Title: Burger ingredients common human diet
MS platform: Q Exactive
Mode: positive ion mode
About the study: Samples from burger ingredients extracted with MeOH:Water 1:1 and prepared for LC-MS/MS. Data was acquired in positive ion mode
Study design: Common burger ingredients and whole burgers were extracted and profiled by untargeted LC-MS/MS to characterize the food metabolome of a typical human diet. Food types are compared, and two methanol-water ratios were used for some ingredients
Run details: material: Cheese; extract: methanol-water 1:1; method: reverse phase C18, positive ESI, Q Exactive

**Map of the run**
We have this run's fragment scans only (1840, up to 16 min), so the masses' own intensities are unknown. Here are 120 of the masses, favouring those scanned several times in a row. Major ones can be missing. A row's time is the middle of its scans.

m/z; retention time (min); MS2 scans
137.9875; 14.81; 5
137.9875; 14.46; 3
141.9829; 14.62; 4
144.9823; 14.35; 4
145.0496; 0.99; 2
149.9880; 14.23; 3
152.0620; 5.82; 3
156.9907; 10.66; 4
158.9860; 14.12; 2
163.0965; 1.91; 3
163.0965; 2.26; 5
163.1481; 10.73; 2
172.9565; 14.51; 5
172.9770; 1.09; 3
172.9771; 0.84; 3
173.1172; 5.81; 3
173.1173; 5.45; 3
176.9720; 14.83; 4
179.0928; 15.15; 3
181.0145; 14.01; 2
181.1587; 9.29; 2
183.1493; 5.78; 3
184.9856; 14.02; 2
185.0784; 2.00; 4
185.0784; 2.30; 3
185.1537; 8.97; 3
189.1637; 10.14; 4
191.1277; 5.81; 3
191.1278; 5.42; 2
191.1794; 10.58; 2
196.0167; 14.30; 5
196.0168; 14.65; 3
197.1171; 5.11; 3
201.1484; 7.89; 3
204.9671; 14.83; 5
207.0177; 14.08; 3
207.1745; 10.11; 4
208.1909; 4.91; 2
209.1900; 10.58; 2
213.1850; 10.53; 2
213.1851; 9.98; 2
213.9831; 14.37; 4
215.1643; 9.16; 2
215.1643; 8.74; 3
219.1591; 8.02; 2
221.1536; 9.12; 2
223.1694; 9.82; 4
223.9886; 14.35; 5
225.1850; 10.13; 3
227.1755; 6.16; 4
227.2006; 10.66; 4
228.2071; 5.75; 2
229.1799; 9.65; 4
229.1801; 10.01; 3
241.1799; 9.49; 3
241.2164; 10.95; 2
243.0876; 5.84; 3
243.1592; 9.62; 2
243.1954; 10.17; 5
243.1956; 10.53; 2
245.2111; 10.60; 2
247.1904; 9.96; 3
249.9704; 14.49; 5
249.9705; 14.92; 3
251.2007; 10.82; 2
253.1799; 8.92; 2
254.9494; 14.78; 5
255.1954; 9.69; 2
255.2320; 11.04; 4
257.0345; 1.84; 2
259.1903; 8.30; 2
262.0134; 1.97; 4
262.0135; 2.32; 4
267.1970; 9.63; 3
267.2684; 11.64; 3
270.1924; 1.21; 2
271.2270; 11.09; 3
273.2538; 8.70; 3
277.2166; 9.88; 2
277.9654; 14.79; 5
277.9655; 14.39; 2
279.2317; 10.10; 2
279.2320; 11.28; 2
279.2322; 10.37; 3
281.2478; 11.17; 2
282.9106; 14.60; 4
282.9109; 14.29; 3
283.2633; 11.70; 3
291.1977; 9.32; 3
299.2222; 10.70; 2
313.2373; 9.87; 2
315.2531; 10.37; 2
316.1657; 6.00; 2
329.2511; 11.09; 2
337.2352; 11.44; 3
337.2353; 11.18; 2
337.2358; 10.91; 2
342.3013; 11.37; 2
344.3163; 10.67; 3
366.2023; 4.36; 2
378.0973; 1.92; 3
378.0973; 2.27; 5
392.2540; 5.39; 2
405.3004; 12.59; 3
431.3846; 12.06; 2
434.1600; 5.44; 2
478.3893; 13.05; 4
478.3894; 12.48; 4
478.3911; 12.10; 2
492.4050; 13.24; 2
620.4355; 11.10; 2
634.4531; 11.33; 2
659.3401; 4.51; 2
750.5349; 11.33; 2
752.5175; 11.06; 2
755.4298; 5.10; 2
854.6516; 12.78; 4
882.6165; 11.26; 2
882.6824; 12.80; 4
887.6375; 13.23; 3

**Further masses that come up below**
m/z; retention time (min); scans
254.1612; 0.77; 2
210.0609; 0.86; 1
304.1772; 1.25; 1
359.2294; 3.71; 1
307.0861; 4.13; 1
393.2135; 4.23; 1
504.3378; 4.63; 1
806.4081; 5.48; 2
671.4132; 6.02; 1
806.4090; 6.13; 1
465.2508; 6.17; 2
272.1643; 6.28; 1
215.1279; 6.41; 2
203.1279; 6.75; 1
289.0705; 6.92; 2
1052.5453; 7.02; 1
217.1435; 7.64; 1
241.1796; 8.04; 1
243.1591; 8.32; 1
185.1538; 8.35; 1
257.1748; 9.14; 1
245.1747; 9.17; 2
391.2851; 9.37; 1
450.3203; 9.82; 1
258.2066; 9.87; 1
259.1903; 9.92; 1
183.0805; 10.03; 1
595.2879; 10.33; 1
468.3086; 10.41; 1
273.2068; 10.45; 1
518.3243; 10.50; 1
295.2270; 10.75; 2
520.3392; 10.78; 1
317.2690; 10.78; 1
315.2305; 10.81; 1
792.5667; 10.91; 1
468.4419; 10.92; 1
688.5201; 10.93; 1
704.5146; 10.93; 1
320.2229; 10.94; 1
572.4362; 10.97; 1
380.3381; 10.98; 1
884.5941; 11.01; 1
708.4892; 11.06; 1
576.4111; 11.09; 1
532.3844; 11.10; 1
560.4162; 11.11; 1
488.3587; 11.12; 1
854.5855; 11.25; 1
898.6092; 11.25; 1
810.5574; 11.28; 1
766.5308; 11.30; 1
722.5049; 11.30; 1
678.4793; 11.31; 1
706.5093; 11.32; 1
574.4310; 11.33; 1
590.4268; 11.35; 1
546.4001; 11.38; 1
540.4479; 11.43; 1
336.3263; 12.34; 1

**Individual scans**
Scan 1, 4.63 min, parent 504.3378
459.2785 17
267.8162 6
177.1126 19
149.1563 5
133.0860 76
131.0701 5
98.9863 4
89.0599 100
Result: Tentatively CCOCCOCCOCCOCCOCCOCCOCCOCCOCCOCCO (C22H46O11, [M+NH4]+).
Peak assignments: 89.0599 C4H9O2+; 131.0701 C6H11O3+; 133.0860 C6H13O3+; 177.1126 C8H17O4+
Candidates for C22H46O11 [M+NH4]+, with the chance of each: CCOCCOCCOCCOCCOCCOCCOCCOCCOCCOCCO: 0.63; OCCOCCOCCOCCOCCCCOCCOCCOCCOCCOCCO: 0.03; other: 0.34

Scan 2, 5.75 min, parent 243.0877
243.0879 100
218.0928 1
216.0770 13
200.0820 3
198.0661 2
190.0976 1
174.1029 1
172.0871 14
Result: lumichrome, C12H10N4O2, [M+H]+, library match (level 2). SMILES c1(O)nc(O)c2nc3cc(C)c(C)cc3nc2n1 No standard was run, so an isomer is possible.
Peak assignments: 172.0871 C10H10N3+ (C2HNO2 lost); 198.0661 C11H8N3O+ (CH3NO lost); 200.0820 C11H10N3O+ (HNCO lost); 216.0770 C11H10N3O2+ (HCN lost); 243.0879 C12H11N4O2+ (precursor)

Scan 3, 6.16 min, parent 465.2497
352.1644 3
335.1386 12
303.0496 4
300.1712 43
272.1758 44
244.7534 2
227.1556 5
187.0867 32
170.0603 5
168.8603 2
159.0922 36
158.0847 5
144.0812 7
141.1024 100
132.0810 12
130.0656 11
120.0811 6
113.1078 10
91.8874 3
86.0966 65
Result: Tentatively CCC(C)C(N)C(=O)NC(Cc1c[nH]c2ccccc12)C(=O)NC(Cc1ccccc1)C(=O)O or a related isomer (C26H32N4O4, [M+H]+).
Peak assignments: 86.0966 C5H12N+; 113.1078 C6H13N2+; 120.0811 C8H10N+; 130.0656 C9H8N+; 132.0810 C9H10N+; 141.1024 C7H13N2O+; 144.0812 C10H10N+; 159.0922 C10H11N2+; 170.0603 C11H8NO+; 187.0867 C11H11N2O+; 272.1758 C16H22N3O+ (C10H11NO3 lost); 300.1712 C17H22N3O2+ (C9H11NO2 lost); 335.1386 C20H19N2O3+ (C6H14N2O lost)

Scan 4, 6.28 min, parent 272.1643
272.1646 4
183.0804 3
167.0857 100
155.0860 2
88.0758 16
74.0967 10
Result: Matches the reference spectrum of Diphenhydramine-N-oxide. Formula C17H21NO2, ion [M+H]+, structure C[N+](C)([O-])CCOC(c1ccccc1)c1ccccc1.
Peak assignments: 88.0758 C4H10NO+ from *CC[N+](C)(C)[O-]; 155.0860 C12H11+ (C5H11NO2 lost); 167.0857 C13H11+ from *C(c1ccccc1)c1ccccc1; 272.1646 C17H22NO2+ (precursor)

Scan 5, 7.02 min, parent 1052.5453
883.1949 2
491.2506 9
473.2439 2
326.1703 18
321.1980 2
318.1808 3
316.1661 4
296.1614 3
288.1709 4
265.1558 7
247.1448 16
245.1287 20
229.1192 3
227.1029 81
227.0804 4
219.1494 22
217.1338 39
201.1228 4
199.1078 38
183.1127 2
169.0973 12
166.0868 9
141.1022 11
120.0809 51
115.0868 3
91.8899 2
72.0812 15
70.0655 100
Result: Tentatively CC(NC(=O)C(NC(=O)C(N)Cc1ccccc1)C(C)C)C(=O)N1CCCC1C(=O)NC(Cc1ccccc1)C(=O)N1CCCC1C(=O)NC(CCC(=O)O)C(=O)NC(C(=O)NC(Cc1ccccc1)C(=O)O)C(C)C or a related isomer (C55H73N9O12, [M+H]+). Class: Carboxylic acids and derivatives.
Peak assignments: 70.0655 C4H8N+; 72.0812 C4H10N+; 120.0809 C8H10N+; 141.1022 C7H13N2O+; 166.0868 C9H12NO2+; 169.0973 C8H13N2O2+; 199.1078 C9H15N2O3+; 201.1228 C9H17N2O3+; 217.1338 C13H17N2O+; 219.1494 C13H19N2O+; 227.1029 C10H15N2O4+; 245.1287 C14H17N2O2+; 247.1448 C14H19N2O2+; 265.1558 C14H21N2O3+; 326.1703 C13H22N6O4+•

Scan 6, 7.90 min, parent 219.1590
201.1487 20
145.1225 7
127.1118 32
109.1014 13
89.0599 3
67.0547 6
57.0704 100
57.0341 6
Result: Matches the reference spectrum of MG 8:0: C11H22O4, ion [M+H]+.
Peak assignments: 57.0341 C3H5O+ (C8H18O3 lost); 57.0704 C4H9+ (C7H14O4 lost); 67.0547 C5H7+; 89.0599 C4H9O2+ (C7H14O2 lost); 109.1014 C8H13+; 127.1118 C8H15O+ (C3H8O3 lost); 145.1225 C8H17O2+ (C3H6O2 lost); 201.1487 C11H21O3+ (H2O lost)

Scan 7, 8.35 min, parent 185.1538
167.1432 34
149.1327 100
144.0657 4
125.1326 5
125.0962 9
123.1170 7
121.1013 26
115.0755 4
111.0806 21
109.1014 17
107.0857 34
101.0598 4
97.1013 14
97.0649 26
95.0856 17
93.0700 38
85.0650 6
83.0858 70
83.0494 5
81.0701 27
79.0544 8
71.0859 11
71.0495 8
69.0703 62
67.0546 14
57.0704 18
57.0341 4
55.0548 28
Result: Likely delta-Undecalactone, CCCCCCC1CCCC(=O)O1 or a close isomer (C11H20O2, [M+H]+).
Peak assignments: 55.0548 C4H7+ (C7H14O2 lost); 57.0341 C3H5O+ (C8H16O lost); 57.0704 C4H9+ (C7H12O2 lost); 67.0546 C5H7+ (C6H14O2 lost); 69.0703 C5H9+ (C6H12O2 lost); 71.0495 C4H7O+ (C7H14O lost); 71.0859 C5H11+ (C6H10O2 lost); 79.0544 C6H7+; 81.0701 C6H9+ (C5H12O2 lost); 83.0494 C5H7O+ (C6H14O lost); 83.0858 C6H11+ (C5H10O2 lost); 85.0650 C5H9O+ (C6H12O lost); 93.0700 C7H9+; 95.0856 C7H11+ (C4H10O2 lost); 97.0649 C6H9O+ (C5H12O lost); 97.1013 C7H13+ (C4H8O2 lost); 107.0857 C8H11+; 109.1014 C8H13+ (C3H8O2 lost); 111.0806 C7H11O+ (C4H10O lost); 115.0755 C6H11O2+ (C5H10 lost); 121.1013 C9H13+; 123.1170 C9H15+ (C2H6O2 lost); 125.0962 C8H13O+ (C3H8O lost); 125.1326 C9H17+ (C2H4O2 lost); 149.1327 C11H17+ (2 H2O lost); 167.1432 C11H19O+ (H2O lost)
Candidates, with the chance of each: delta-Undecalactone, CCCCCCC1CCCC(=O)O1 as [M+H]+: 0.31; 11-hydroxyundecanoic acid, O=C(O)CCCCCCCCCCO as [M+H-H2O]+: 0.06; CCCCCCC1(C)CCC(=O)O1 as [M+H]+: 0.04; other: 0.59

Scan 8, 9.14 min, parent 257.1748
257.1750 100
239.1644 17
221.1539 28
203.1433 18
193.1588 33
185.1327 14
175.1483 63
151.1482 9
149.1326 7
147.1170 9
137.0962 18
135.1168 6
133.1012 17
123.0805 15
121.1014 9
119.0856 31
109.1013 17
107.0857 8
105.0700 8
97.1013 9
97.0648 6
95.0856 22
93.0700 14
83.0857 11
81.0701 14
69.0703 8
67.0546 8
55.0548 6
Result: A weak lead: FA 14:2;O2, C14H24O4, [M+H]+.
Peak assignments: 55.0548 C4H7+; 67.0546 C5H7+ (C9H18O4 lost); 69.0703 C5H9+ (C9H16O4 lost); 81.0701 C6H9+ (C8H16O4 lost); 83.0857 C6H11+ (C8H14O4 lost); 93.0700 C7H9+ (C7H16O4 lost); 95.0856 C7H11+ (C7H14O4 lost); 97.0648 C6H9O+ (C8H16O3 lost); 97.1013 C7H13+ (C7H12O4 lost); 105.0700 C8H9+; 107.0857 C8H11+ (C6H14O4 lost); 109.1013 C8H13+ (C6H12O4 lost); 119.0856 C9H11+; 121.1014 C9H13+ (C5H12O4 lost); 123.0805 C8H11O+ (C6H14O3 lost); 133.1012 C10H13+; 135.1168 C10H15+ (C4H10O4 lost); 137.0962 C9H13O+ (C5H12O3 lost); 147.1170 C11H15+; 149.1326 C11H17+ (C3H8O4 lost); 151.1482 C11H19+ (C3H6O4 lost); 175.1483 C13H19+; 185.1327 C14H17+; 193.1588 C13H21O+ (CH2O2 + H2O lost); 203.1433 C14H19O+ (3 H2O lost); 221.1539 C14H21O2+ (2 H2O lost); 239.1644 C14H23O3+ (H2O lost); 257.1750 C14H25O4+ (precursor)

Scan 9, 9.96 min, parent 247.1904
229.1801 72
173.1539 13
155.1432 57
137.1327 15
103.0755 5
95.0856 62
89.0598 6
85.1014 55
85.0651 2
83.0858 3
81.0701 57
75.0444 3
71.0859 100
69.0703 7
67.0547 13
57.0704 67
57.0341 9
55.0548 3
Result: Probably MG 10:0, C13H26O4, as [M+H]+.
Peak assignments: 57.0341 C3H5O+ (C10H22O3 lost); 57.0704 C4H9+ (C9H18O4 lost); 67.0547 C5H7+; 69.0703 C5H9+ (C8H18O4 lost); 71.0859 C5H11+ (C8H16O4 lost); 81.0701 C6H9+; 85.1014 C6H13+ (C7H14O4 lost); 89.0598 C4H9O2+ (C9H18O2 lost); 95.0856 C7H11+; 103.0755 C5H11O2+ (C8H16O2 lost); 137.1327 C10H17+; 155.1432 C10H19O+ (C3H8O3 lost); 173.1539 C10H21O2+ (C3H6O2 lost); 229.1801 C13H25O3+ (H2O lost)

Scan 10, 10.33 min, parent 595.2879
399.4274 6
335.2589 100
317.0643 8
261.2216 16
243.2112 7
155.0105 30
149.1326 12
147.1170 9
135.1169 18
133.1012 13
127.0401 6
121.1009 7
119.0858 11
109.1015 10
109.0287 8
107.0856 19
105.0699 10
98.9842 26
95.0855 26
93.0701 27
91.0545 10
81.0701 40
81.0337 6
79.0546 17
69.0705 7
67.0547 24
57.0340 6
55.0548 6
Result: A weak lead: LPI 18:3, C27H47O12P, [M+H]+.
Peak assignments: 55.0548 C4H7+; 57.0340 C3H5O+; 67.0547 C5H7+; 69.0705 C5H9+; 79.0546 C6H7+; 81.0337 C5H5O+; 81.0701 C6H9+; 91.0545 C7H7+; 93.0701 C7H9+; 95.0855 C7H11+; 98.9842 H4O4P+; 105.0699 C8H9+; 107.0856 C8H11+; 109.0287 C6H5O2+; 109.1015 C8H13+; 119.0858 C9H11+; 121.1009 C9H13+; 127.0401 C6H7O3+; 133.1012 C10H13+; 135.1169 C10H15+; 147.1170 C11H15+; 149.1326 C11H17+; 155.0105 C3H8O5P+; 243.2112 C18H27+; 261.2216 C18H29O+; 317.0643 C9H18O10P+; 335.2589 C21H35O3+

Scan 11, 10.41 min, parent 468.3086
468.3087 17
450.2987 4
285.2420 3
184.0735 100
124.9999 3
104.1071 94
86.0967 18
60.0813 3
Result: Lipid: LPC 14:0 (C22H46NO7P, [M+H]+).
Peak assignments: 86.0967 C5H12N+; 104.1071 C5H14NO+; 184.0735 C5H15NO4P+; 450.2987 C22H45NO6P+ (H2O lost); 468.3087 C22H47NO7P+ (precursor)

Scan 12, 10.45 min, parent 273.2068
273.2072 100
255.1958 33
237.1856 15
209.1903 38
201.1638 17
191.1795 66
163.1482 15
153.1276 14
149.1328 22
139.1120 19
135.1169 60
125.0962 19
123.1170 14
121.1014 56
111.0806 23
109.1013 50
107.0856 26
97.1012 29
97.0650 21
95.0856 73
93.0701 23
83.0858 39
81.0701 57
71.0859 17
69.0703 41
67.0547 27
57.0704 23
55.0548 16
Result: Tentatively Pentadecanedioic acid, O=C(O)CCCCCCCCCCCCCC(=O)O or a related isomer (C15H28O4, [M+H]+).
Peak assignments: 55.0548 C4H7+; 57.0704 C4H9+; 67.0547 C5H7+; 69.0703 C5H9+; 71.0859 C5H11+; 81.0701 C6H9+ (C9H20O4 lost); 83.0858 C6H11+ (C9H18O4 lost); 93.0701 C7H9+; 95.0856 C7H11+ (C8H18O4 lost); 97.0650 C6H9O+ (C9H20O3 lost); 97.1012 C7H13+ (C8H16O4 lost); 107.0856 C8H11+; 109.1013 C8H13+ (C7H16O4 lost); 111.0806 C7H11O+ (C8H18O3 lost); 121.1014 C9H13+; 123.1170 C9H15+ (C6H14O4 lost); 125.0962 C8H13O+ (C7H16O3 lost); 135.1169 C10H15+; 139.1120 C9H15O+ (C6H14O3 lost); 149.1328 C11H17+; 153.1276 C10H17O+ (C5H12O3 lost); 163.1482 C12H19+; 191.1795 C14H23+; 201.1638 C15H21+; 209.1903 C14H25O+ (CH2O2 + H2O lost); 237.1856 C15H25O2+ (2 H2O lost); 255.1958 C15H27O3+ (H2O lost); 273.2072 C15H29O4+ (precursor)
Candidates for C15H28O4 [M+H]+, with the chance of each: Pentadecanedioic acid, O=C(O)CCCCCCCCCCCCCC(=O)O: 0.44; other: 0.56

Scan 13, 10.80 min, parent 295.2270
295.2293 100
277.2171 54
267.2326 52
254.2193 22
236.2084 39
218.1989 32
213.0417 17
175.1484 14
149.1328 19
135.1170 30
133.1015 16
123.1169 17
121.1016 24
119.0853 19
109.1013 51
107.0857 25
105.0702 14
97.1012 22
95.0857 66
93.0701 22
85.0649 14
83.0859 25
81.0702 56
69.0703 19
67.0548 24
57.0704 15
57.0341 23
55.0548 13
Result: Tentative: FA 18:3;O (C18H30O3, [M+H]+). Only the carbons, unsaturation and extra oxygens of the chain are known.
Peak assignments: 55.0548 C4H7+; 57.0341 C3H5O+; 57.0704 C4H9+; 67.0548 C5H7+; 69.0703 C5H9+; 81.0702 C6H9+; 83.0859 C6H11+; 93.0701 C7H9+; 95.0857 C7H11+; 97.1012 C7H13+ (C11H18O3 lost); 105.0702 C8H9+ (C10H22O3 lost); 107.0857 C8H11+ (C10H20O3 lost); 109.1013 C8H13+ (C10H18O3 lost); 119.0853 C9H11+ (C9H20O3 lost); 121.1016 C9H13+ (C9H18O3 lost); 123.1169 C9H15+ (C9H16O3 lost); 133.1015 C10H13+ (C8H18O3 lost); 135.1170 C10H15+ (C8H16O3 lost); 149.1328 C11H17+ (C7H14O3 lost); 277.2171 C18H29O2+ (H2O lost); 295.2293 C18H31O3+ (precursor)

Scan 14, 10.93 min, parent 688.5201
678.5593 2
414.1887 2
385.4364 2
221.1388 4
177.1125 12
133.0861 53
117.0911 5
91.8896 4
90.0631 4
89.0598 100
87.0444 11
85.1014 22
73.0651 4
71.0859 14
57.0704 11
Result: Tentatively CCCCCCCCCCCCOCCOCCOCCOCCOCCOCCOCCOCCOCCOCCOCCO or a related isomer (C34H70O12, [M+NH4]+). Class: Organooxygen compounds.
Peak assignments: 57.0704 C4H9+; 71.0859 C5H11+; 73.0651 C4H9O+; 85.1014 C6H13+; 87.0444 C4H7O2+; 89.0598 C4H9O2+; 117.0911 C6H13O2+; 133.0861 C6H13O3+; 177.1125 C8H17O4+

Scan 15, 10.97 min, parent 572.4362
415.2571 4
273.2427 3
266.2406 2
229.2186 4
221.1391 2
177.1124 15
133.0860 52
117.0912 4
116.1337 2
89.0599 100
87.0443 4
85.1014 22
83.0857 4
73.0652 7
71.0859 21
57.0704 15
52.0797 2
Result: Tentatively CCCCCCCCCCOCCOCCOCCOCCOCCOCCOCCOCCOCCO or a related isomer (C28H58O10, [M+NH4]+).
Peak assignments: 57.0704 C4H9+; 71.0859 C5H11+; 73.0652 C4H9O+; 85.1014 C6H13+; 87.0443 C4H7O2+; 89.0599 C4H9O2+; 117.0912 C6H13O2+; 133.0860 C6H13O3+; 177.1124 C8H17O4+

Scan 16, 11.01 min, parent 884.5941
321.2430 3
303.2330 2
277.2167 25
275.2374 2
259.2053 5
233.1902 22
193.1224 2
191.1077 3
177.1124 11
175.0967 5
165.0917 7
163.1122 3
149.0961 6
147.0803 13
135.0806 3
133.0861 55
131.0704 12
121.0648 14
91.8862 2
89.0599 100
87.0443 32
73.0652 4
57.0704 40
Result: Tentatively CC(C)(C)CC(C)(C)c1ccc(OCCOCCOCCOCCOCCOCCOCCOCCOCCOCCOCCOCCOCCOCCOCCO)cc1 (C44H82O16, [M+NH4]+).
Peak assignments: 57.0704 C4H9+; 87.0443 C4H7O2+; 89.0599 C4H9O2+; 121.0648 C8H9O+; 131.0704 C6H11O3+; 133.0861 C6H13O3+; 147.0803 C10H11O+; 149.0961 C10H13O+; 165.0917 C10H13O2+; 175.0967 C8H15O4+; 177.1124 C8H17O4+; 233.1902 C16H25O+; 259.2053 C18H27O+; 277.2167 C18H29O2+
Candidates for C44H82O16 [M+NH4]+, with the chance of each: CC(C)(C)CC(C)(C)c1ccc(OCCOCCOCCOCCOCCOCCOCCOCCOCCOCCOCCOCCOCCOCCOCCO)cc1: 0.55; other: 0.45

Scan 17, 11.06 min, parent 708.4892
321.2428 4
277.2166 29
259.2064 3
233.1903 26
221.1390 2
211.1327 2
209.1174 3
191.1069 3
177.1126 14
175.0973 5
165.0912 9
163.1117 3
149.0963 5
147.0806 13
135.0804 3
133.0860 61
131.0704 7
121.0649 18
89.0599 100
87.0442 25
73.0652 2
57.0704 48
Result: Tentatively Octoxynol-11, CC(C)(C)CC(C)(C)c1ccc(OCCOCCOCCOCCOCCOCCOCCOCCOCCOCCOCCO)cc1 (C36H66O12, [M+NH4]+).
Peak assignments: 57.0704 C4H9+; 87.0442 C4H7O2+; 89.0599 C4H9O2+; 121.0649 C8H9O+; 131.0704 C6H11O3+; 133.0860 C6H13O3+; 147.0806 C10H11O+; 149.0963 C10H13O+; 165.0912 C10H13O2+; 175.0973 C8H15O4+; 177.1126 C8H17O4+; 233.1903 C16H25O+; 277.2166 C18H29O2+; 321.2428 C20H33O3+
Candidates for C36H66O12 [M+NH4]+, with the chance of each: Octoxynol-11, CC(C)(C)CC(C)(C)c1ccc(OCCOCCOCCOCCOCCOCCOCCOCCOCCOCCOCCO)cc1: 0.65; CCCCCCCCc1ccc(OCCOCCOCCOCCOCCOCCOCCOCCOCCOCCOCCO)cc1: 0.03; other: 0.32

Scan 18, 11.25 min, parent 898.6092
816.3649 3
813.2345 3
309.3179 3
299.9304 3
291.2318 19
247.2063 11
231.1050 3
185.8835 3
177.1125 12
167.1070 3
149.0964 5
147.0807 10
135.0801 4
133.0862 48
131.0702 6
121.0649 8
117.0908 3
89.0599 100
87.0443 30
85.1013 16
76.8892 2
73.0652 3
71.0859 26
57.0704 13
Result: Tentatively CCCCCCCCCc1ccc(OCCOCCOCCOCCOCCOCCOCCOCCOCCOCCOCCOCCOCCOCCOCCO)cc1 or a related isomer (C45H84O16, [M+NH4]+).
Peak assignments: 57.0704 C4H9+; 71.0859 C5H11+; 85.1013 C6H13+; 87.0443 C4H7O2+; 89.0599 C4H9O2+; 121.0649 C8H9O+; 131.0702 C6H11O3+; 133.0862 C6H13O3+; 147.0807 C10H11O+; 149.0964 C10H13O+; 177.1125 C8H17O4+; 247.2063 C17H27O+; 291.2318 C19H31O2+
Candidates for C45H84O16 [M+NH4]+, with the chance of each: CCCCCCCCCc1ccc(OCCOCCOCCOCCOCCOCCOCCOCCOCCOCCOCCOCCOCCOCCOCCO)cc1: 0.38; CCCCCCCCCc1ccccc1OCCOCCOCCOCCOCCOCCOCCOCCOCCOCCOCCOCCOCCOCCOCCO: 0.06; CCC(C)CCC(CC)c1ccc(OCCOCCOCCOCCOCCOCCOCCOCCOCCOCCOCCOCCOCCOCCOCCO)cc1: 0.04; CCCCCCC(C)(C)c1ccc(OCCOCCOCCOCCOCCOCCOCCOCCOCCOCCOCCOCCOCCOCCOCCO)cc1: 0.04; CCCCCC(C)(CC)c1ccc(OCCOCCOCCOCCOCCOCCOCCOCCOCCOCCOCCOCCOCCOCCOCCO)cc1: 0.03; other: 0.45

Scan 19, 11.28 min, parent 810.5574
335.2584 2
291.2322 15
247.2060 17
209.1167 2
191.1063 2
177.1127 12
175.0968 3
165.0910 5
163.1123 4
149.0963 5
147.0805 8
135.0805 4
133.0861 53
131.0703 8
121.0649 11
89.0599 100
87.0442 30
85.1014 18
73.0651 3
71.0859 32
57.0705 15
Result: Tentatively CCCCCCCCCc1ccc(OCCOCCOCCOCCOCCOCCOCCOCCOCCOCCOCCOCCOCCO)cc1 or a related isomer (C41H76O14, [M+NH4]+).
Peak assignments: 57.0705 C4H9+; 71.0859 C5H11+; 85.1014 C6H13+; 87.0442 C4H7O2+; 89.0599 C4H9O2+; 121.0649 C8H9O+; 131.0703 C6H11O3+; 133.0861 C6H13O3+; 135.0805 C9H11O+; 147.0805 C10H11O+; 149.0963 C10H13O+; 163.1123 C11H15O+; 165.0910 C10H13O2+; 177.1127 C8H17O4+; 247.2060 C17H27O+; 291.2322 C19H31O2+
Candidates for C41H76O14 [M+NH4]+, with the chance of each: CCCCCCCCCc1ccc(OCCOCCOCCOCCOCCOCCOCCOCCOCCOCCOCCOCCOCCO)cc1: 0.23; CCCCCCC(C)(C)c1ccc(OCCOCCOCCOCCOCCOCCOCCOCCOCCOCCOCCOCCOCCO)cc1: 0.05; CCC(C)CCC(CC)c1ccc(OCCOCCOCCOCCOCCOCCOCCOCCOCCOCCOCCOCCOCCO)cc1: 0.05; CCCCCC(C)(CC)c1ccc(OCCOCCOCCOCCOCCOCCOCCOCCOCCOCCOCCOCCOCCO)cc1: 0.03; other: 0.64

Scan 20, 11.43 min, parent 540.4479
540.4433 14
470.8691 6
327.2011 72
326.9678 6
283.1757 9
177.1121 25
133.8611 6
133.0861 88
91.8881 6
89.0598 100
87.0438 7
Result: Tentatively CCCCCCCCCCCCCCOCCOCCOCCOCCOCCOCCOCCO or a related isomer (C28H58O8, [M+NH4]+).
Peak assignments: 87.0438 C4H7O2+; 283.1757 C12H27O7+; 327.2011 C14H31O8+; 540.4433 C28H62NO8+ (precursor)

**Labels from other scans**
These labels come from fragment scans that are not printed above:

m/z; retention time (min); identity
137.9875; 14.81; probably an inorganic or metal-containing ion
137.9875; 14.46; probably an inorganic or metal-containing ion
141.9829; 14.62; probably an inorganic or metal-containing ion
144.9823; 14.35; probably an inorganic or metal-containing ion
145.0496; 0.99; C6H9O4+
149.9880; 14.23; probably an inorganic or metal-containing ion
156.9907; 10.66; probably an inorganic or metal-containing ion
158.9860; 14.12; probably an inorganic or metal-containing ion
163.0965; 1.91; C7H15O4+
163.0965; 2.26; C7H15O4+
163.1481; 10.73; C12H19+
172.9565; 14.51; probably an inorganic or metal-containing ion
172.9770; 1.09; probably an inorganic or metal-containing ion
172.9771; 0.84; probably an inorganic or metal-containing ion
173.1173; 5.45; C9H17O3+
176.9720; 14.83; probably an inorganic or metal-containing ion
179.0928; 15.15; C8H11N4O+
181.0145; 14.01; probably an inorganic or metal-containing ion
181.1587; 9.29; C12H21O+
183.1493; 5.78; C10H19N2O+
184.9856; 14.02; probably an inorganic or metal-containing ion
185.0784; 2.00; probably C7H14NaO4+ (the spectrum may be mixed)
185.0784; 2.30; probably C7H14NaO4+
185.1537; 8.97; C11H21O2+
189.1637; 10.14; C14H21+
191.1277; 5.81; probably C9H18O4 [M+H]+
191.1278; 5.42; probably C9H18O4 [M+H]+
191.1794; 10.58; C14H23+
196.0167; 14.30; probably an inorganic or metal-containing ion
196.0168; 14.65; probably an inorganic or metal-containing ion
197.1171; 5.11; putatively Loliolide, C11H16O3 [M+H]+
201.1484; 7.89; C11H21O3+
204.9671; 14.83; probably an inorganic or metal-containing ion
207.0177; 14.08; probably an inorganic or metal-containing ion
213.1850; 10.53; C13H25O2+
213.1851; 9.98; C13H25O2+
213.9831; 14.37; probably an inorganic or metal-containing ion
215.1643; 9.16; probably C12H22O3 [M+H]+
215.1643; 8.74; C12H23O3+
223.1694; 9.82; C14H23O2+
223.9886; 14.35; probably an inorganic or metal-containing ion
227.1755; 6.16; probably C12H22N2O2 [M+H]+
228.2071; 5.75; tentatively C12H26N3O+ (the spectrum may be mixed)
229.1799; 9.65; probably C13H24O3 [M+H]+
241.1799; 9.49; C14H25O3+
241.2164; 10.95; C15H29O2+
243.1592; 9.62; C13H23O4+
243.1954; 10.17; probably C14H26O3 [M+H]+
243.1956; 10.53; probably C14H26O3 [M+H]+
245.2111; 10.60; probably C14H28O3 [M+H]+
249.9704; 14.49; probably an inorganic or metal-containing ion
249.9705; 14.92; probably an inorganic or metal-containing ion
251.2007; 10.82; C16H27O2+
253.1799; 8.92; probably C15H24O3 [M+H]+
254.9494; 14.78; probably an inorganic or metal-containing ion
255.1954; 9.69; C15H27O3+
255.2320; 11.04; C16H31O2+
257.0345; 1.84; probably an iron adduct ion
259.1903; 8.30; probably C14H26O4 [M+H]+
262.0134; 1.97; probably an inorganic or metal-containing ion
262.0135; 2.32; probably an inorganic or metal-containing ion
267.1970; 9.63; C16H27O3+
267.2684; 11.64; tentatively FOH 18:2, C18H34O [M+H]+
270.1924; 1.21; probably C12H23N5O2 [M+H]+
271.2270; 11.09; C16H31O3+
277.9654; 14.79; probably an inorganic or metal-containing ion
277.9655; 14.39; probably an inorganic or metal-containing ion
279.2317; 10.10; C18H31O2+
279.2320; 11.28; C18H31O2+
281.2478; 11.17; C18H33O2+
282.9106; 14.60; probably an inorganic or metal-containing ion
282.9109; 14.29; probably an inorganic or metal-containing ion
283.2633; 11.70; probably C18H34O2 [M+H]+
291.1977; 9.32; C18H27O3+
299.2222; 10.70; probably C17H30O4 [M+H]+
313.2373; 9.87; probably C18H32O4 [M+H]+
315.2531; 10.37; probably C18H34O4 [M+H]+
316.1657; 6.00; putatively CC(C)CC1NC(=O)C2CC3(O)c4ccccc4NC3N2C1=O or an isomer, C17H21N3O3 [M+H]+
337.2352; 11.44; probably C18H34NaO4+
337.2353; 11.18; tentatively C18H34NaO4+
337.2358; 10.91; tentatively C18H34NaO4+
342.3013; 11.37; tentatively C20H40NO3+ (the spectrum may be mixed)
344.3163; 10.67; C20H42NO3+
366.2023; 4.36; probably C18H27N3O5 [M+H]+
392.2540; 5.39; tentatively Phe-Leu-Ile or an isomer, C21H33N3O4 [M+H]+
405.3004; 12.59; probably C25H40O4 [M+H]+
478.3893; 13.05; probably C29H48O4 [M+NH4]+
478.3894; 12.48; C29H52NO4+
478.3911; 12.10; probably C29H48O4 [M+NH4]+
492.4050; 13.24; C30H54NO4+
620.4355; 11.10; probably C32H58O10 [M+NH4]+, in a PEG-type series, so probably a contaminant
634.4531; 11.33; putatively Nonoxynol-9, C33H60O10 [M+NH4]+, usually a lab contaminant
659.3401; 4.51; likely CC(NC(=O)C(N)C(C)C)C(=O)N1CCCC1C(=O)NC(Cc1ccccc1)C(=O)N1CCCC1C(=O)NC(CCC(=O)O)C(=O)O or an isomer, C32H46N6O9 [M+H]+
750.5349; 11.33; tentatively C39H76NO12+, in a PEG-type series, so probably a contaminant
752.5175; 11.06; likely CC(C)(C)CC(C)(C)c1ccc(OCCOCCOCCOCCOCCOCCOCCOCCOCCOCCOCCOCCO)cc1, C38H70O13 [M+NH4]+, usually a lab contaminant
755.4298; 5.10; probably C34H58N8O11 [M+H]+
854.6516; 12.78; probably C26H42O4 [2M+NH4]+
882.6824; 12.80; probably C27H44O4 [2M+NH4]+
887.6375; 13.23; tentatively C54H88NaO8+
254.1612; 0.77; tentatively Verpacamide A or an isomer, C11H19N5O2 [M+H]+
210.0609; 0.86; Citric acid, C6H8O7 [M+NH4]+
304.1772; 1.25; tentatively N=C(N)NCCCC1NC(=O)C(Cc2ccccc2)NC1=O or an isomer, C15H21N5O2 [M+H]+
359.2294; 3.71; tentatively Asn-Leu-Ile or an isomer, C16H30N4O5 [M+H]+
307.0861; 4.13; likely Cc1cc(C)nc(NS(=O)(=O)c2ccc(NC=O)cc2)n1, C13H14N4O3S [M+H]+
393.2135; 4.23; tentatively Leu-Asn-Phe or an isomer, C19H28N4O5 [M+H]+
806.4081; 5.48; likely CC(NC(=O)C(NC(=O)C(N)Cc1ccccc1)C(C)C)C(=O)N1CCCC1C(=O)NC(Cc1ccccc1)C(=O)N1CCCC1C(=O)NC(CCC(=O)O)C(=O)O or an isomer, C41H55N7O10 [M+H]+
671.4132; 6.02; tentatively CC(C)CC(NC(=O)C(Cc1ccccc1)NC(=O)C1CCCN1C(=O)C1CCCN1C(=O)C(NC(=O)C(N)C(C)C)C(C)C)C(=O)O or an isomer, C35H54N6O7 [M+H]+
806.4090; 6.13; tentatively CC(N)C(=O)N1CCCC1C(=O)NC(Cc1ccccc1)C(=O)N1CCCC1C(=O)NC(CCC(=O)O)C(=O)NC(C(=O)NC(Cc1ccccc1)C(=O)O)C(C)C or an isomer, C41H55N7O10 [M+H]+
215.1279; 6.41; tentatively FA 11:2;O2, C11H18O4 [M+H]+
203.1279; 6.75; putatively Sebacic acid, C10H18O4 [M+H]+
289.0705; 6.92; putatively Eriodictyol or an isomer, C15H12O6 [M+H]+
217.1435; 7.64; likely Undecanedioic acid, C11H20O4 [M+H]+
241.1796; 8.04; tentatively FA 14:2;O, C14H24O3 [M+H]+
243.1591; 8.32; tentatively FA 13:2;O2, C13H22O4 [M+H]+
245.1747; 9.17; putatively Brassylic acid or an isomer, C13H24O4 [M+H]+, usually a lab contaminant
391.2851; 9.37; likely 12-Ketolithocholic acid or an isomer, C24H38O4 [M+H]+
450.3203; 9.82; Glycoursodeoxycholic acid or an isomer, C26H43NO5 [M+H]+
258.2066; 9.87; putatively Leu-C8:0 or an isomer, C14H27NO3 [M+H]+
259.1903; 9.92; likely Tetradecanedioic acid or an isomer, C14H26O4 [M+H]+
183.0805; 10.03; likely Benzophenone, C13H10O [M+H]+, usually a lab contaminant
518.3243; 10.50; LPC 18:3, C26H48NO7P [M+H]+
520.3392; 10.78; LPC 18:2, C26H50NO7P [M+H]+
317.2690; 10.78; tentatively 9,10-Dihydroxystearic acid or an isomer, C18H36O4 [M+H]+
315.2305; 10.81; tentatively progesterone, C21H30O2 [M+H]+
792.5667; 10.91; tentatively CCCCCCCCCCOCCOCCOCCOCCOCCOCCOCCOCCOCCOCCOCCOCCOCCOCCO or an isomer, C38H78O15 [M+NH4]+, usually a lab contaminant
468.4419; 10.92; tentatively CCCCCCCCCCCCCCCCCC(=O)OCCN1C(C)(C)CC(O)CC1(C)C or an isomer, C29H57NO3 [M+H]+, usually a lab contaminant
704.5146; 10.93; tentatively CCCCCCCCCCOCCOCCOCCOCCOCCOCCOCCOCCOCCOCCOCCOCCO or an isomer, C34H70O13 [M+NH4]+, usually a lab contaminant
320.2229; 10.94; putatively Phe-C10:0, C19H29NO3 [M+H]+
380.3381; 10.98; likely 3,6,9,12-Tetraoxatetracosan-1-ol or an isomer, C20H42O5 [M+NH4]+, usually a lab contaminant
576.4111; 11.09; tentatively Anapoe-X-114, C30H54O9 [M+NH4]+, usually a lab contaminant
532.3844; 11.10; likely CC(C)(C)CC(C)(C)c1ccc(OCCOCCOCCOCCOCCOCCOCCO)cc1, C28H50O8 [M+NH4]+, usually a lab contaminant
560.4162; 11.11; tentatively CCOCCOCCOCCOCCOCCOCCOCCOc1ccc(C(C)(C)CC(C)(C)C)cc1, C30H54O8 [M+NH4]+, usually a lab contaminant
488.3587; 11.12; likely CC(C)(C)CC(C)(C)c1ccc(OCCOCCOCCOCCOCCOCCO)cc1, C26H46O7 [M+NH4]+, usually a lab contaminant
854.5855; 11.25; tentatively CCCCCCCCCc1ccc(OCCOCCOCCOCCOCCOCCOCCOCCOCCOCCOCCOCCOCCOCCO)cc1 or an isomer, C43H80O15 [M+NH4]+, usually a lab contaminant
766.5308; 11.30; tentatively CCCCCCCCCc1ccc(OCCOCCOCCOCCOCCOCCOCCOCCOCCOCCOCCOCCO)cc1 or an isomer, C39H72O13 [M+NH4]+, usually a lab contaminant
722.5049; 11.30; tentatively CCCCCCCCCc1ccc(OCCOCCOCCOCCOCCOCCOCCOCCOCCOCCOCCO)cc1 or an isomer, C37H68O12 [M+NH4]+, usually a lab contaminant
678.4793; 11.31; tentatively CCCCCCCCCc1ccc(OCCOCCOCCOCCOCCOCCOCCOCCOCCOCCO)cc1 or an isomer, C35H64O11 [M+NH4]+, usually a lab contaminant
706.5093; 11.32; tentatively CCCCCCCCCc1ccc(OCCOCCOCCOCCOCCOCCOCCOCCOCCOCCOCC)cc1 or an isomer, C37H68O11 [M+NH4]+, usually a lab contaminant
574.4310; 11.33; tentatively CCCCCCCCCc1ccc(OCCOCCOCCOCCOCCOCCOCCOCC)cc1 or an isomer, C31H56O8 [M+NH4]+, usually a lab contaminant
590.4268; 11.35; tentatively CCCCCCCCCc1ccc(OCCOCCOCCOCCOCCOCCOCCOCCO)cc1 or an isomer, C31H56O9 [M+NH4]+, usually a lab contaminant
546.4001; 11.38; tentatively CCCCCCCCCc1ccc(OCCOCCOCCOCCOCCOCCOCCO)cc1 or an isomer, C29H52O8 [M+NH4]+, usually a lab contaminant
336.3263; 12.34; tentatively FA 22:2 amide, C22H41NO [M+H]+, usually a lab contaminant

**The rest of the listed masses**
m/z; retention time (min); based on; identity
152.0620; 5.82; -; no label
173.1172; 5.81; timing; probably [M+H-H2O]+ of the molecule that gives 191.1277 (C9H18O4)
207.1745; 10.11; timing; probably [M+H-2H2O]+ of the molecule that gives 243.1954 (C14H26O3)
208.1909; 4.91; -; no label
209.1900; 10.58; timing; probably [M+H-2H2O]+ of the molecule that gives 245.2111 (C14H28O3)
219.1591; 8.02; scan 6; putatively MG 8:0, C11H22O4 [M+H]+
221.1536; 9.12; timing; probably [M+H-2H2O]+ of the molecule that gives 257.1748 (tentatively FA 14:2;O2)
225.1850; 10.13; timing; probably [M+H-H2O]+ of the molecule that gives 243.1954 (C14H26O3)
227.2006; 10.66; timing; probably [M+H-H2O]+ of the molecule that gives 245.2111 (C14H28O3)
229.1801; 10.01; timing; probably [M+H-H2O]+ of the molecule that gives 247.1904 (likely MG 10:0)
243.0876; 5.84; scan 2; putatively lumichrome, C12H10N4O2 [M+H]+
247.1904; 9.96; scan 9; likely MG 10:0, C13H26O4 [M+H]+
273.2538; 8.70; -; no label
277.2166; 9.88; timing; probably [M+H-2H2O]+ of the molecule that gives 313.2373 (C18H32O4)
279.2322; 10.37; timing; probably [M+H-2H2O]+ of the molecule that gives 315.2531 (C18H34O4)
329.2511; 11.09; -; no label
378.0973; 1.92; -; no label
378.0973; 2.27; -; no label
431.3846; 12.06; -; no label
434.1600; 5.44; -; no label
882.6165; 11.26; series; probably an ethoxylated polymer, one of a series 44.026 Da apart in neutral mass
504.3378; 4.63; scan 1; tentatively CCOCCOCCOCCOCCOCCOCCOCCOCCOCCOCCO, C22H46O11 [M+NH4]+, usually a lab contaminant
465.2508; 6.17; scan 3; tentatively CCC(C)C(N)C(=O)NC(Cc1c[nH]c2ccccc12)C(=O)NC(Cc1ccccc1)C(=O)O or an isomer, C26H32N4O4 [M+H]+
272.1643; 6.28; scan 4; putatively Diphenhydramine-N-oxide, C17H21NO2 [M+H]+
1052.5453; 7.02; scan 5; tentatively CC(NC(=O)C(NC(=O)C(N)Cc1ccccc1)C(C)C)C(=O)N1CCCC1C(=O)NC(Cc1ccccc1)C(=O)N1CCCC1C(=O)NC(CCC(=O)O)C(=O)NC(C(=O)NC(Cc1ccccc1)C(=O)O)C(C)C or an isomer, C55H73N9O12 [M+H]+
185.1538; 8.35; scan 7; likely delta-Undecalactone or an isomer, C11H20O2 [M+H]+
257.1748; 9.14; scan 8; tentatively FA 14:2;O2, C14H24O4 [M+H]+
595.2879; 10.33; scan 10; tentatively LPI 18:3, C27H47O12P [M+H]+
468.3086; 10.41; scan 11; LPC 14:0, C22H46NO7P [M+H]+
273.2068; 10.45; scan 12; tentatively Pentadecanedioic acid or an isomer, C15H28O4 [M+H]+
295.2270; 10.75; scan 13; tentatively FA 18:3;O or an isomer, C18H30O3 [M+H]+
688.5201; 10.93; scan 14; tentatively CCCCCCCCCCCCOCCOCCOCCOCCOCCOCCOCCOCCOCCOCCOCCO or an isomer, C34H70O12 [M+NH4]+, usually a lab contaminant
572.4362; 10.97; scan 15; tentatively CCCCCCCCCCOCCOCCOCCOCCOCCOCCOCCOCCOCCO or an isomer, C28H58O10 [M+NH4]+, usually a lab contaminant
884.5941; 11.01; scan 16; tentatively CC(C)(C)CC(C)(C)c1ccc(OCCOCCOCCOCCOCCOCCOCCOCCOCCOCCOCCOCCOCCOCCOCCO)cc1, C44H82O16 [M+NH4]+, usually a lab contaminant
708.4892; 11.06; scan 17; tentatively Octoxynol-11, C36H66O12 [M+NH4]+, usually a lab contaminant
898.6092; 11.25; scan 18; tentatively CCCCCCCCCc1ccc(OCCOCCOCCOCCOCCOCCOCCOCCOCCOCCOCCOCCOCCOCCOCCO)cc1 or an isomer, C45H84O16 [M+NH4]+, usually a lab contaminant
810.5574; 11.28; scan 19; tentatively CCCCCCCCCc1ccc(OCCOCCOCCOCCOCCOCCOCCOCCOCCOCCOCCOCCOCCO)cc1 or an isomer, C41H76O14 [M+NH4]+, usually a lab contaminant
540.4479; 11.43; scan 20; tentatively CCCCCCCCCCCCCCOCCOCCOCCOCCOCCOCCOCCO or an isomer, C28H58O8 [M+NH4]+, usually a lab contaminant

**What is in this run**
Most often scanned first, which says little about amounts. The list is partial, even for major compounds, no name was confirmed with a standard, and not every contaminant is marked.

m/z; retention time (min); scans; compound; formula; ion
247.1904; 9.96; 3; likely MG 10:0; C13H26O4; [M+H]+
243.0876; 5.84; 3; putatively lumichrome; C12H10N4O2; [M+H]+
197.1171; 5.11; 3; putatively Loliolide; C11H16O3; [M+H]+
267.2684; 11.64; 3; tentatively FOH 18:2; C18H34O; [M+H]+
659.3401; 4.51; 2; likely CC(NC(=O)C(N)C(C)C)C(=O)N1CCCC1C(=O)NC(Cc1ccccc1)C(=O)N1CCCC1C(=O)NC(CCC(=O)O)C(=O)O or an isomer; C32H46N6O9; [M+H]+
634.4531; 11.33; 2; putatively Nonoxynol-9, usually a lab contaminant; C33H60O10; [M+NH4]+
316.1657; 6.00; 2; putatively CC(C)CC1NC(=O)C2CC3(O)c4ccccc4NC3N2C1=O or an isomer; C17H21N3O3; [M+H]+
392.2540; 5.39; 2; tentatively Phe-Leu-Ile or an isomer; C21H33N3O4; [M+H]+
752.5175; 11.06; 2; likely CC(C)(C)CC(C)(C)c1ccc(OCCOCCOCCOCCOCCOCCOCCOCCOCCOCCOCCOCCO)cc1, usually a lab contaminant; C38H70O13; [M+NH4]+
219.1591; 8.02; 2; putatively MG 8:0; C11H22O4; [M+H]+
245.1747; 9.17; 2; putatively Brassylic acid or an isomer, usually a lab contaminant; C13H24O4; [M+H]+
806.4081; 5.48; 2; likely CC(NC(=O)C(NC(=O)C(N)Cc1ccccc1)C(C)C)C(=O)N1CCCC1C(=O)NC(Cc1ccccc1)C(=O)N1CCCC1C(=O)NC(CCC(=O)O)C(=O)O or an isomer; C41H55N7O10; [M+H]+
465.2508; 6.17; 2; tentatively CCC(C)C(N)C(=O)NC(Cc1c[nH]c2ccccc12)C(=O)NC(Cc1ccccc1)C(=O)O or an isomer; C26H32N4O4; [M+H]+
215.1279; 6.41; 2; tentatively FA 11:2;O2; C11H18O4; [M+H]+
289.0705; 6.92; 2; putatively Eriodictyol or an isomer; C15H12O6; [M+H]+
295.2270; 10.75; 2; tentatively FA 18:3;O or an isomer; C18H30O3; [M+H]+
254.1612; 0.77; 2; tentatively Verpacamide A or an isomer; C11H19N5O2; [M+H]+
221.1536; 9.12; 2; tentatively FA 14:2;O2; C14H24O4; probably [M+H-2H2O]+
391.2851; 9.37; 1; likely 12-Ketolithocholic acid or an isomer; C24H38O4; [M+H]+
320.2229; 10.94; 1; putatively Phe-C10:0; C19H29NO3; [M+H]+
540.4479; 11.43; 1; tentatively CCCCCCCCCCCCCCOCCOCCOCCOCCOCCOCCOCCO or an isomer, usually a lab contaminant; C28H58O8; [M+NH4]+
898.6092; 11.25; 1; tentatively CCCCCCCCCc1ccc(OCCOCCOCCOCCOCCOCCOCCOCCOCCOCCOCCOCCOCCOCCOCCO)cc1 or an isomer, usually a lab contaminant; C45H84O16; [M+NH4]+
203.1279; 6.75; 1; putatively Sebacic acid; C10H18O4; [M+H]+
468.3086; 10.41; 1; LPC 14:0; C22H46NO7P; [M+H]+
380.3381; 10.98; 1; likely 3,6,9,12-Tetraoxatetracosan-1-ol or an isomer, usually a lab contaminant; C20H42O5; [M+NH4]+
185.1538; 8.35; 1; likely delta-Undecalactone or an isomer; C11H20O2; [M+H]+
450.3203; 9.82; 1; Glycoursodeoxycholic acid or an isomer; C26H43NO5; [M+H]+
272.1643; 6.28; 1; putatively Diphenhydramine-N-oxide; C17H21NO2; [M+H]+
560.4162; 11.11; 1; tentatively CCOCCOCCOCCOCCOCCOCCOCCOc1ccc(C(C)(C)CC(C)(C)C)cc1, usually a lab contaminant; C30H54O8; [M+NH4]+
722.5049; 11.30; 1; tentatively CCCCCCCCCc1ccc(OCCOCCOCCOCCOCCOCCOCCOCCOCCOCCOCCO)cc1 or an isomer, usually a lab contaminant; C37H68O12; [M+NH4]+
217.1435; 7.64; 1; likely Undecanedioic acid; C11H20O4; [M+H]+
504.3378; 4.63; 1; tentatively CCOCCOCCOCCOCCOCCOCCOCCOCCOCCOCCO, usually a lab contaminant; C22H46O11; [M+NH4]+
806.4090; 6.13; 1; tentatively CC(N)C(=O)N1CCCC1C(=O)NC(Cc1ccccc1)C(=O)N1CCCC1C(=O)NC(CCC(=O)O)C(=O)NC(C(=O)NC(Cc1ccccc1)C(=O)O)C(C)C or an isomer; C41H55N7O10; [M+H]+
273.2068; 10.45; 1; tentatively Pentadecanedioic acid or an isomer; C15H28O4; [M+H]+
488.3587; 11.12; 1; likely CC(C)(C)CC(C)(C)c1ccc(OCCOCCOCCOCCOCCOCCO)cc1, usually a lab contaminant; C26H46O7; [M+NH4]+
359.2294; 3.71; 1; tentatively Asn-Leu-Ile or an isomer; C16H30N4O5; [M+H]+
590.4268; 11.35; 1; tentatively CCCCCCCCCc1ccc(OCCOCCOCCOCCOCCOCCOCCOCCO)cc1 or an isomer, usually a lab contaminant; C31H56O9; [M+NH4]+
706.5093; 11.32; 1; tentatively CCCCCCCCCc1ccc(OCCOCCOCCOCCOCCOCCOCCOCCOCCOCCOCC)cc1 or an isomer, usually a lab contaminant; C37H68O11; [M+NH4]+
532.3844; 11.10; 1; likely CC(C)(C)CC(C)(C)c1ccc(OCCOCCOCCOCCOCCOCCOCCO)cc1, usually a lab contaminant; C28H50O8; [M+NH4]+
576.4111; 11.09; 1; tentatively Anapoe-X-114, usually a lab contaminant; C30H54O9; [M+NH4]+
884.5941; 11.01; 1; tentatively CC(C)(C)CC(C)(C)c1ccc(OCCOCCOCCOCCOCCOCCOCCOCCOCCOCCOCCOCCOCCOCCOCCO)cc1, usually a lab contaminant; C44H82O16; [M+NH4]+
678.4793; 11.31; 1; tentatively CCCCCCCCCc1ccc(OCCOCCOCCOCCOCCOCCOCCOCCOCCOCCO)cc1 or an isomer, usually a lab contaminant; C35H64O11; [M+NH4]+
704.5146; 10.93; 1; tentatively CCCCCCCCCCOCCOCCOCCOCCOCCOCCOCCOCCOCCOCCOCCOCCO or an isomer, usually a lab contaminant; C34H70O13; [M+NH4]+
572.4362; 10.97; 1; tentatively CCCCCCCCCCOCCOCCOCCOCCOCCOCCOCCOCCOCCO or an isomer, usually a lab contaminant; C28H58O10; [M+NH4]+
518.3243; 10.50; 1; LPC 18:3; C26H48NO7P; [M+H]+
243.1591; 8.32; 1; tentatively FA 13:2;O2; C13H22O4; [M+H]+
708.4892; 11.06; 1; tentatively Octoxynol-11, usually a lab contaminant; C36H66O12; [M+NH4]+
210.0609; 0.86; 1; Citric acid; C6H8O7; [M+NH4]+
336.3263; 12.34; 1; tentatively FA 22:2 amide, usually a lab contaminant; C22H41NO; [M+H]+
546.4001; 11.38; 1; tentatively CCCCCCCCCc1ccc(OCCOCCOCCOCCOCCOCCOCCO)cc1 or an isomer, usually a lab contaminant; C29H52O8; [M+NH4]+
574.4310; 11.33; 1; tentatively CCCCCCCCCc1ccc(OCCOCCOCCOCCOCCOCCOCCOCC)cc1 or an isomer, usually a lab contaminant; C31H56O8; [M+NH4]+
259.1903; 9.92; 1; likely Tetradecanedioic acid or an isomer; C14H26O4; [M+H]+
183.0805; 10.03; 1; likely Benzophenone, usually a lab contaminant; C13H10O; [M+H]+
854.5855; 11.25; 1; tentatively CCCCCCCCCc1ccc(OCCOCCOCCOCCOCCOCCOCCOCCOCCOCCOCCOCCOCCOCCO)cc1 or an isomer, usually a lab contaminant; C43H80O15; [M+NH4]+
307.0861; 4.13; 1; likely Cc1cc(C)nc(NS(=O)(=O)c2ccc(NC=O)cc2)n1; C13H14N4O3S; [M+H]+
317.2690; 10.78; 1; tentatively 9,10-Dihydroxystearic acid or an isomer; C18H36O4; [M+H]+
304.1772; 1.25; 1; tentatively N=C(N)NCCCC1NC(=O)C(Cc2ccccc2)NC1=O or an isomer; C15H21N5O2; [M+H]+
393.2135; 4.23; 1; tentatively Leu-Asn-Phe or an isomer; C19H28N4O5; [M+H]+
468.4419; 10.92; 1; tentatively CCCCCCCCCCCCCCCCCC(=O)OCCN1C(C)(C)CC(O)CC1(C)C or an isomer, usually a lab contaminant; C29H57NO3; [M+H]+
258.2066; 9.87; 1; putatively Leu-C8:0 or an isomer; C14H27NO3; [M+H]+
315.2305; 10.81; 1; tentatively progesterone; C21H30O2; [M+H]+
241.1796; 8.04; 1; tentatively FA 14:2;O; C14H24O3; [M+H]+
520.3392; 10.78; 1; LPC 18:2; C26H50NO7P; [M+H]+
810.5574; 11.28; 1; tentatively CCCCCCCCCc1ccc(OCCOCCOCCOCCOCCOCCOCCOCCOCCOCCOCCOCCOCCO)cc1 or an isomer, usually a lab contaminant; C41H76O14; [M+NH4]+
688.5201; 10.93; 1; tentatively CCCCCCCCCCCCOCCOCCOCCOCCOCCOCCOCCOCCOCCOCCOCCO or an isomer, usually a lab contaminant; C34H70O12; [M+NH4]+
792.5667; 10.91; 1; tentatively CCCCCCCCCCOCCOCCOCCOCCOCCOCCOCCOCCOCCOCCOCCOCCOCCOCCO or an isomer, usually a lab contaminant; C38H78O15; [M+NH4]+
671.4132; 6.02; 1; tentatively CC(C)CC(NC(=O)C(Cc1ccccc1)NC(=O)C1CCCN1C(=O)C1CCCN1C(=O)C(NC(=O)C(N)C(C)C)C(C)C)C(=O)O or an isomer; C35H54N6O7; [M+H]+
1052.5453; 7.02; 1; tentatively CC(NC(=O)C(NC(=O)C(N)Cc1ccccc1)C(C)C)C(=O)N1CCCC1C(=O)NC(Cc1ccccc1)C(=O)N1CCCC1C(=O)NC(CCC(=O)O)C(=O)NC(C(=O)NC(Cc1ccccc1)C(=O)O)C(C)C or an isomer; C55H73N9O12; [M+H]+
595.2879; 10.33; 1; tentatively LPI 18:3; C27H47O12P; [M+H]+
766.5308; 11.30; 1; tentatively CCCCCCCCCc1ccc(OCCOCCOCCOCCOCCOCCOCCOCCOCCOCCOCCOCCO)cc1 or an isomer, usually a lab contaminant; C39H72O13; [M+NH4]+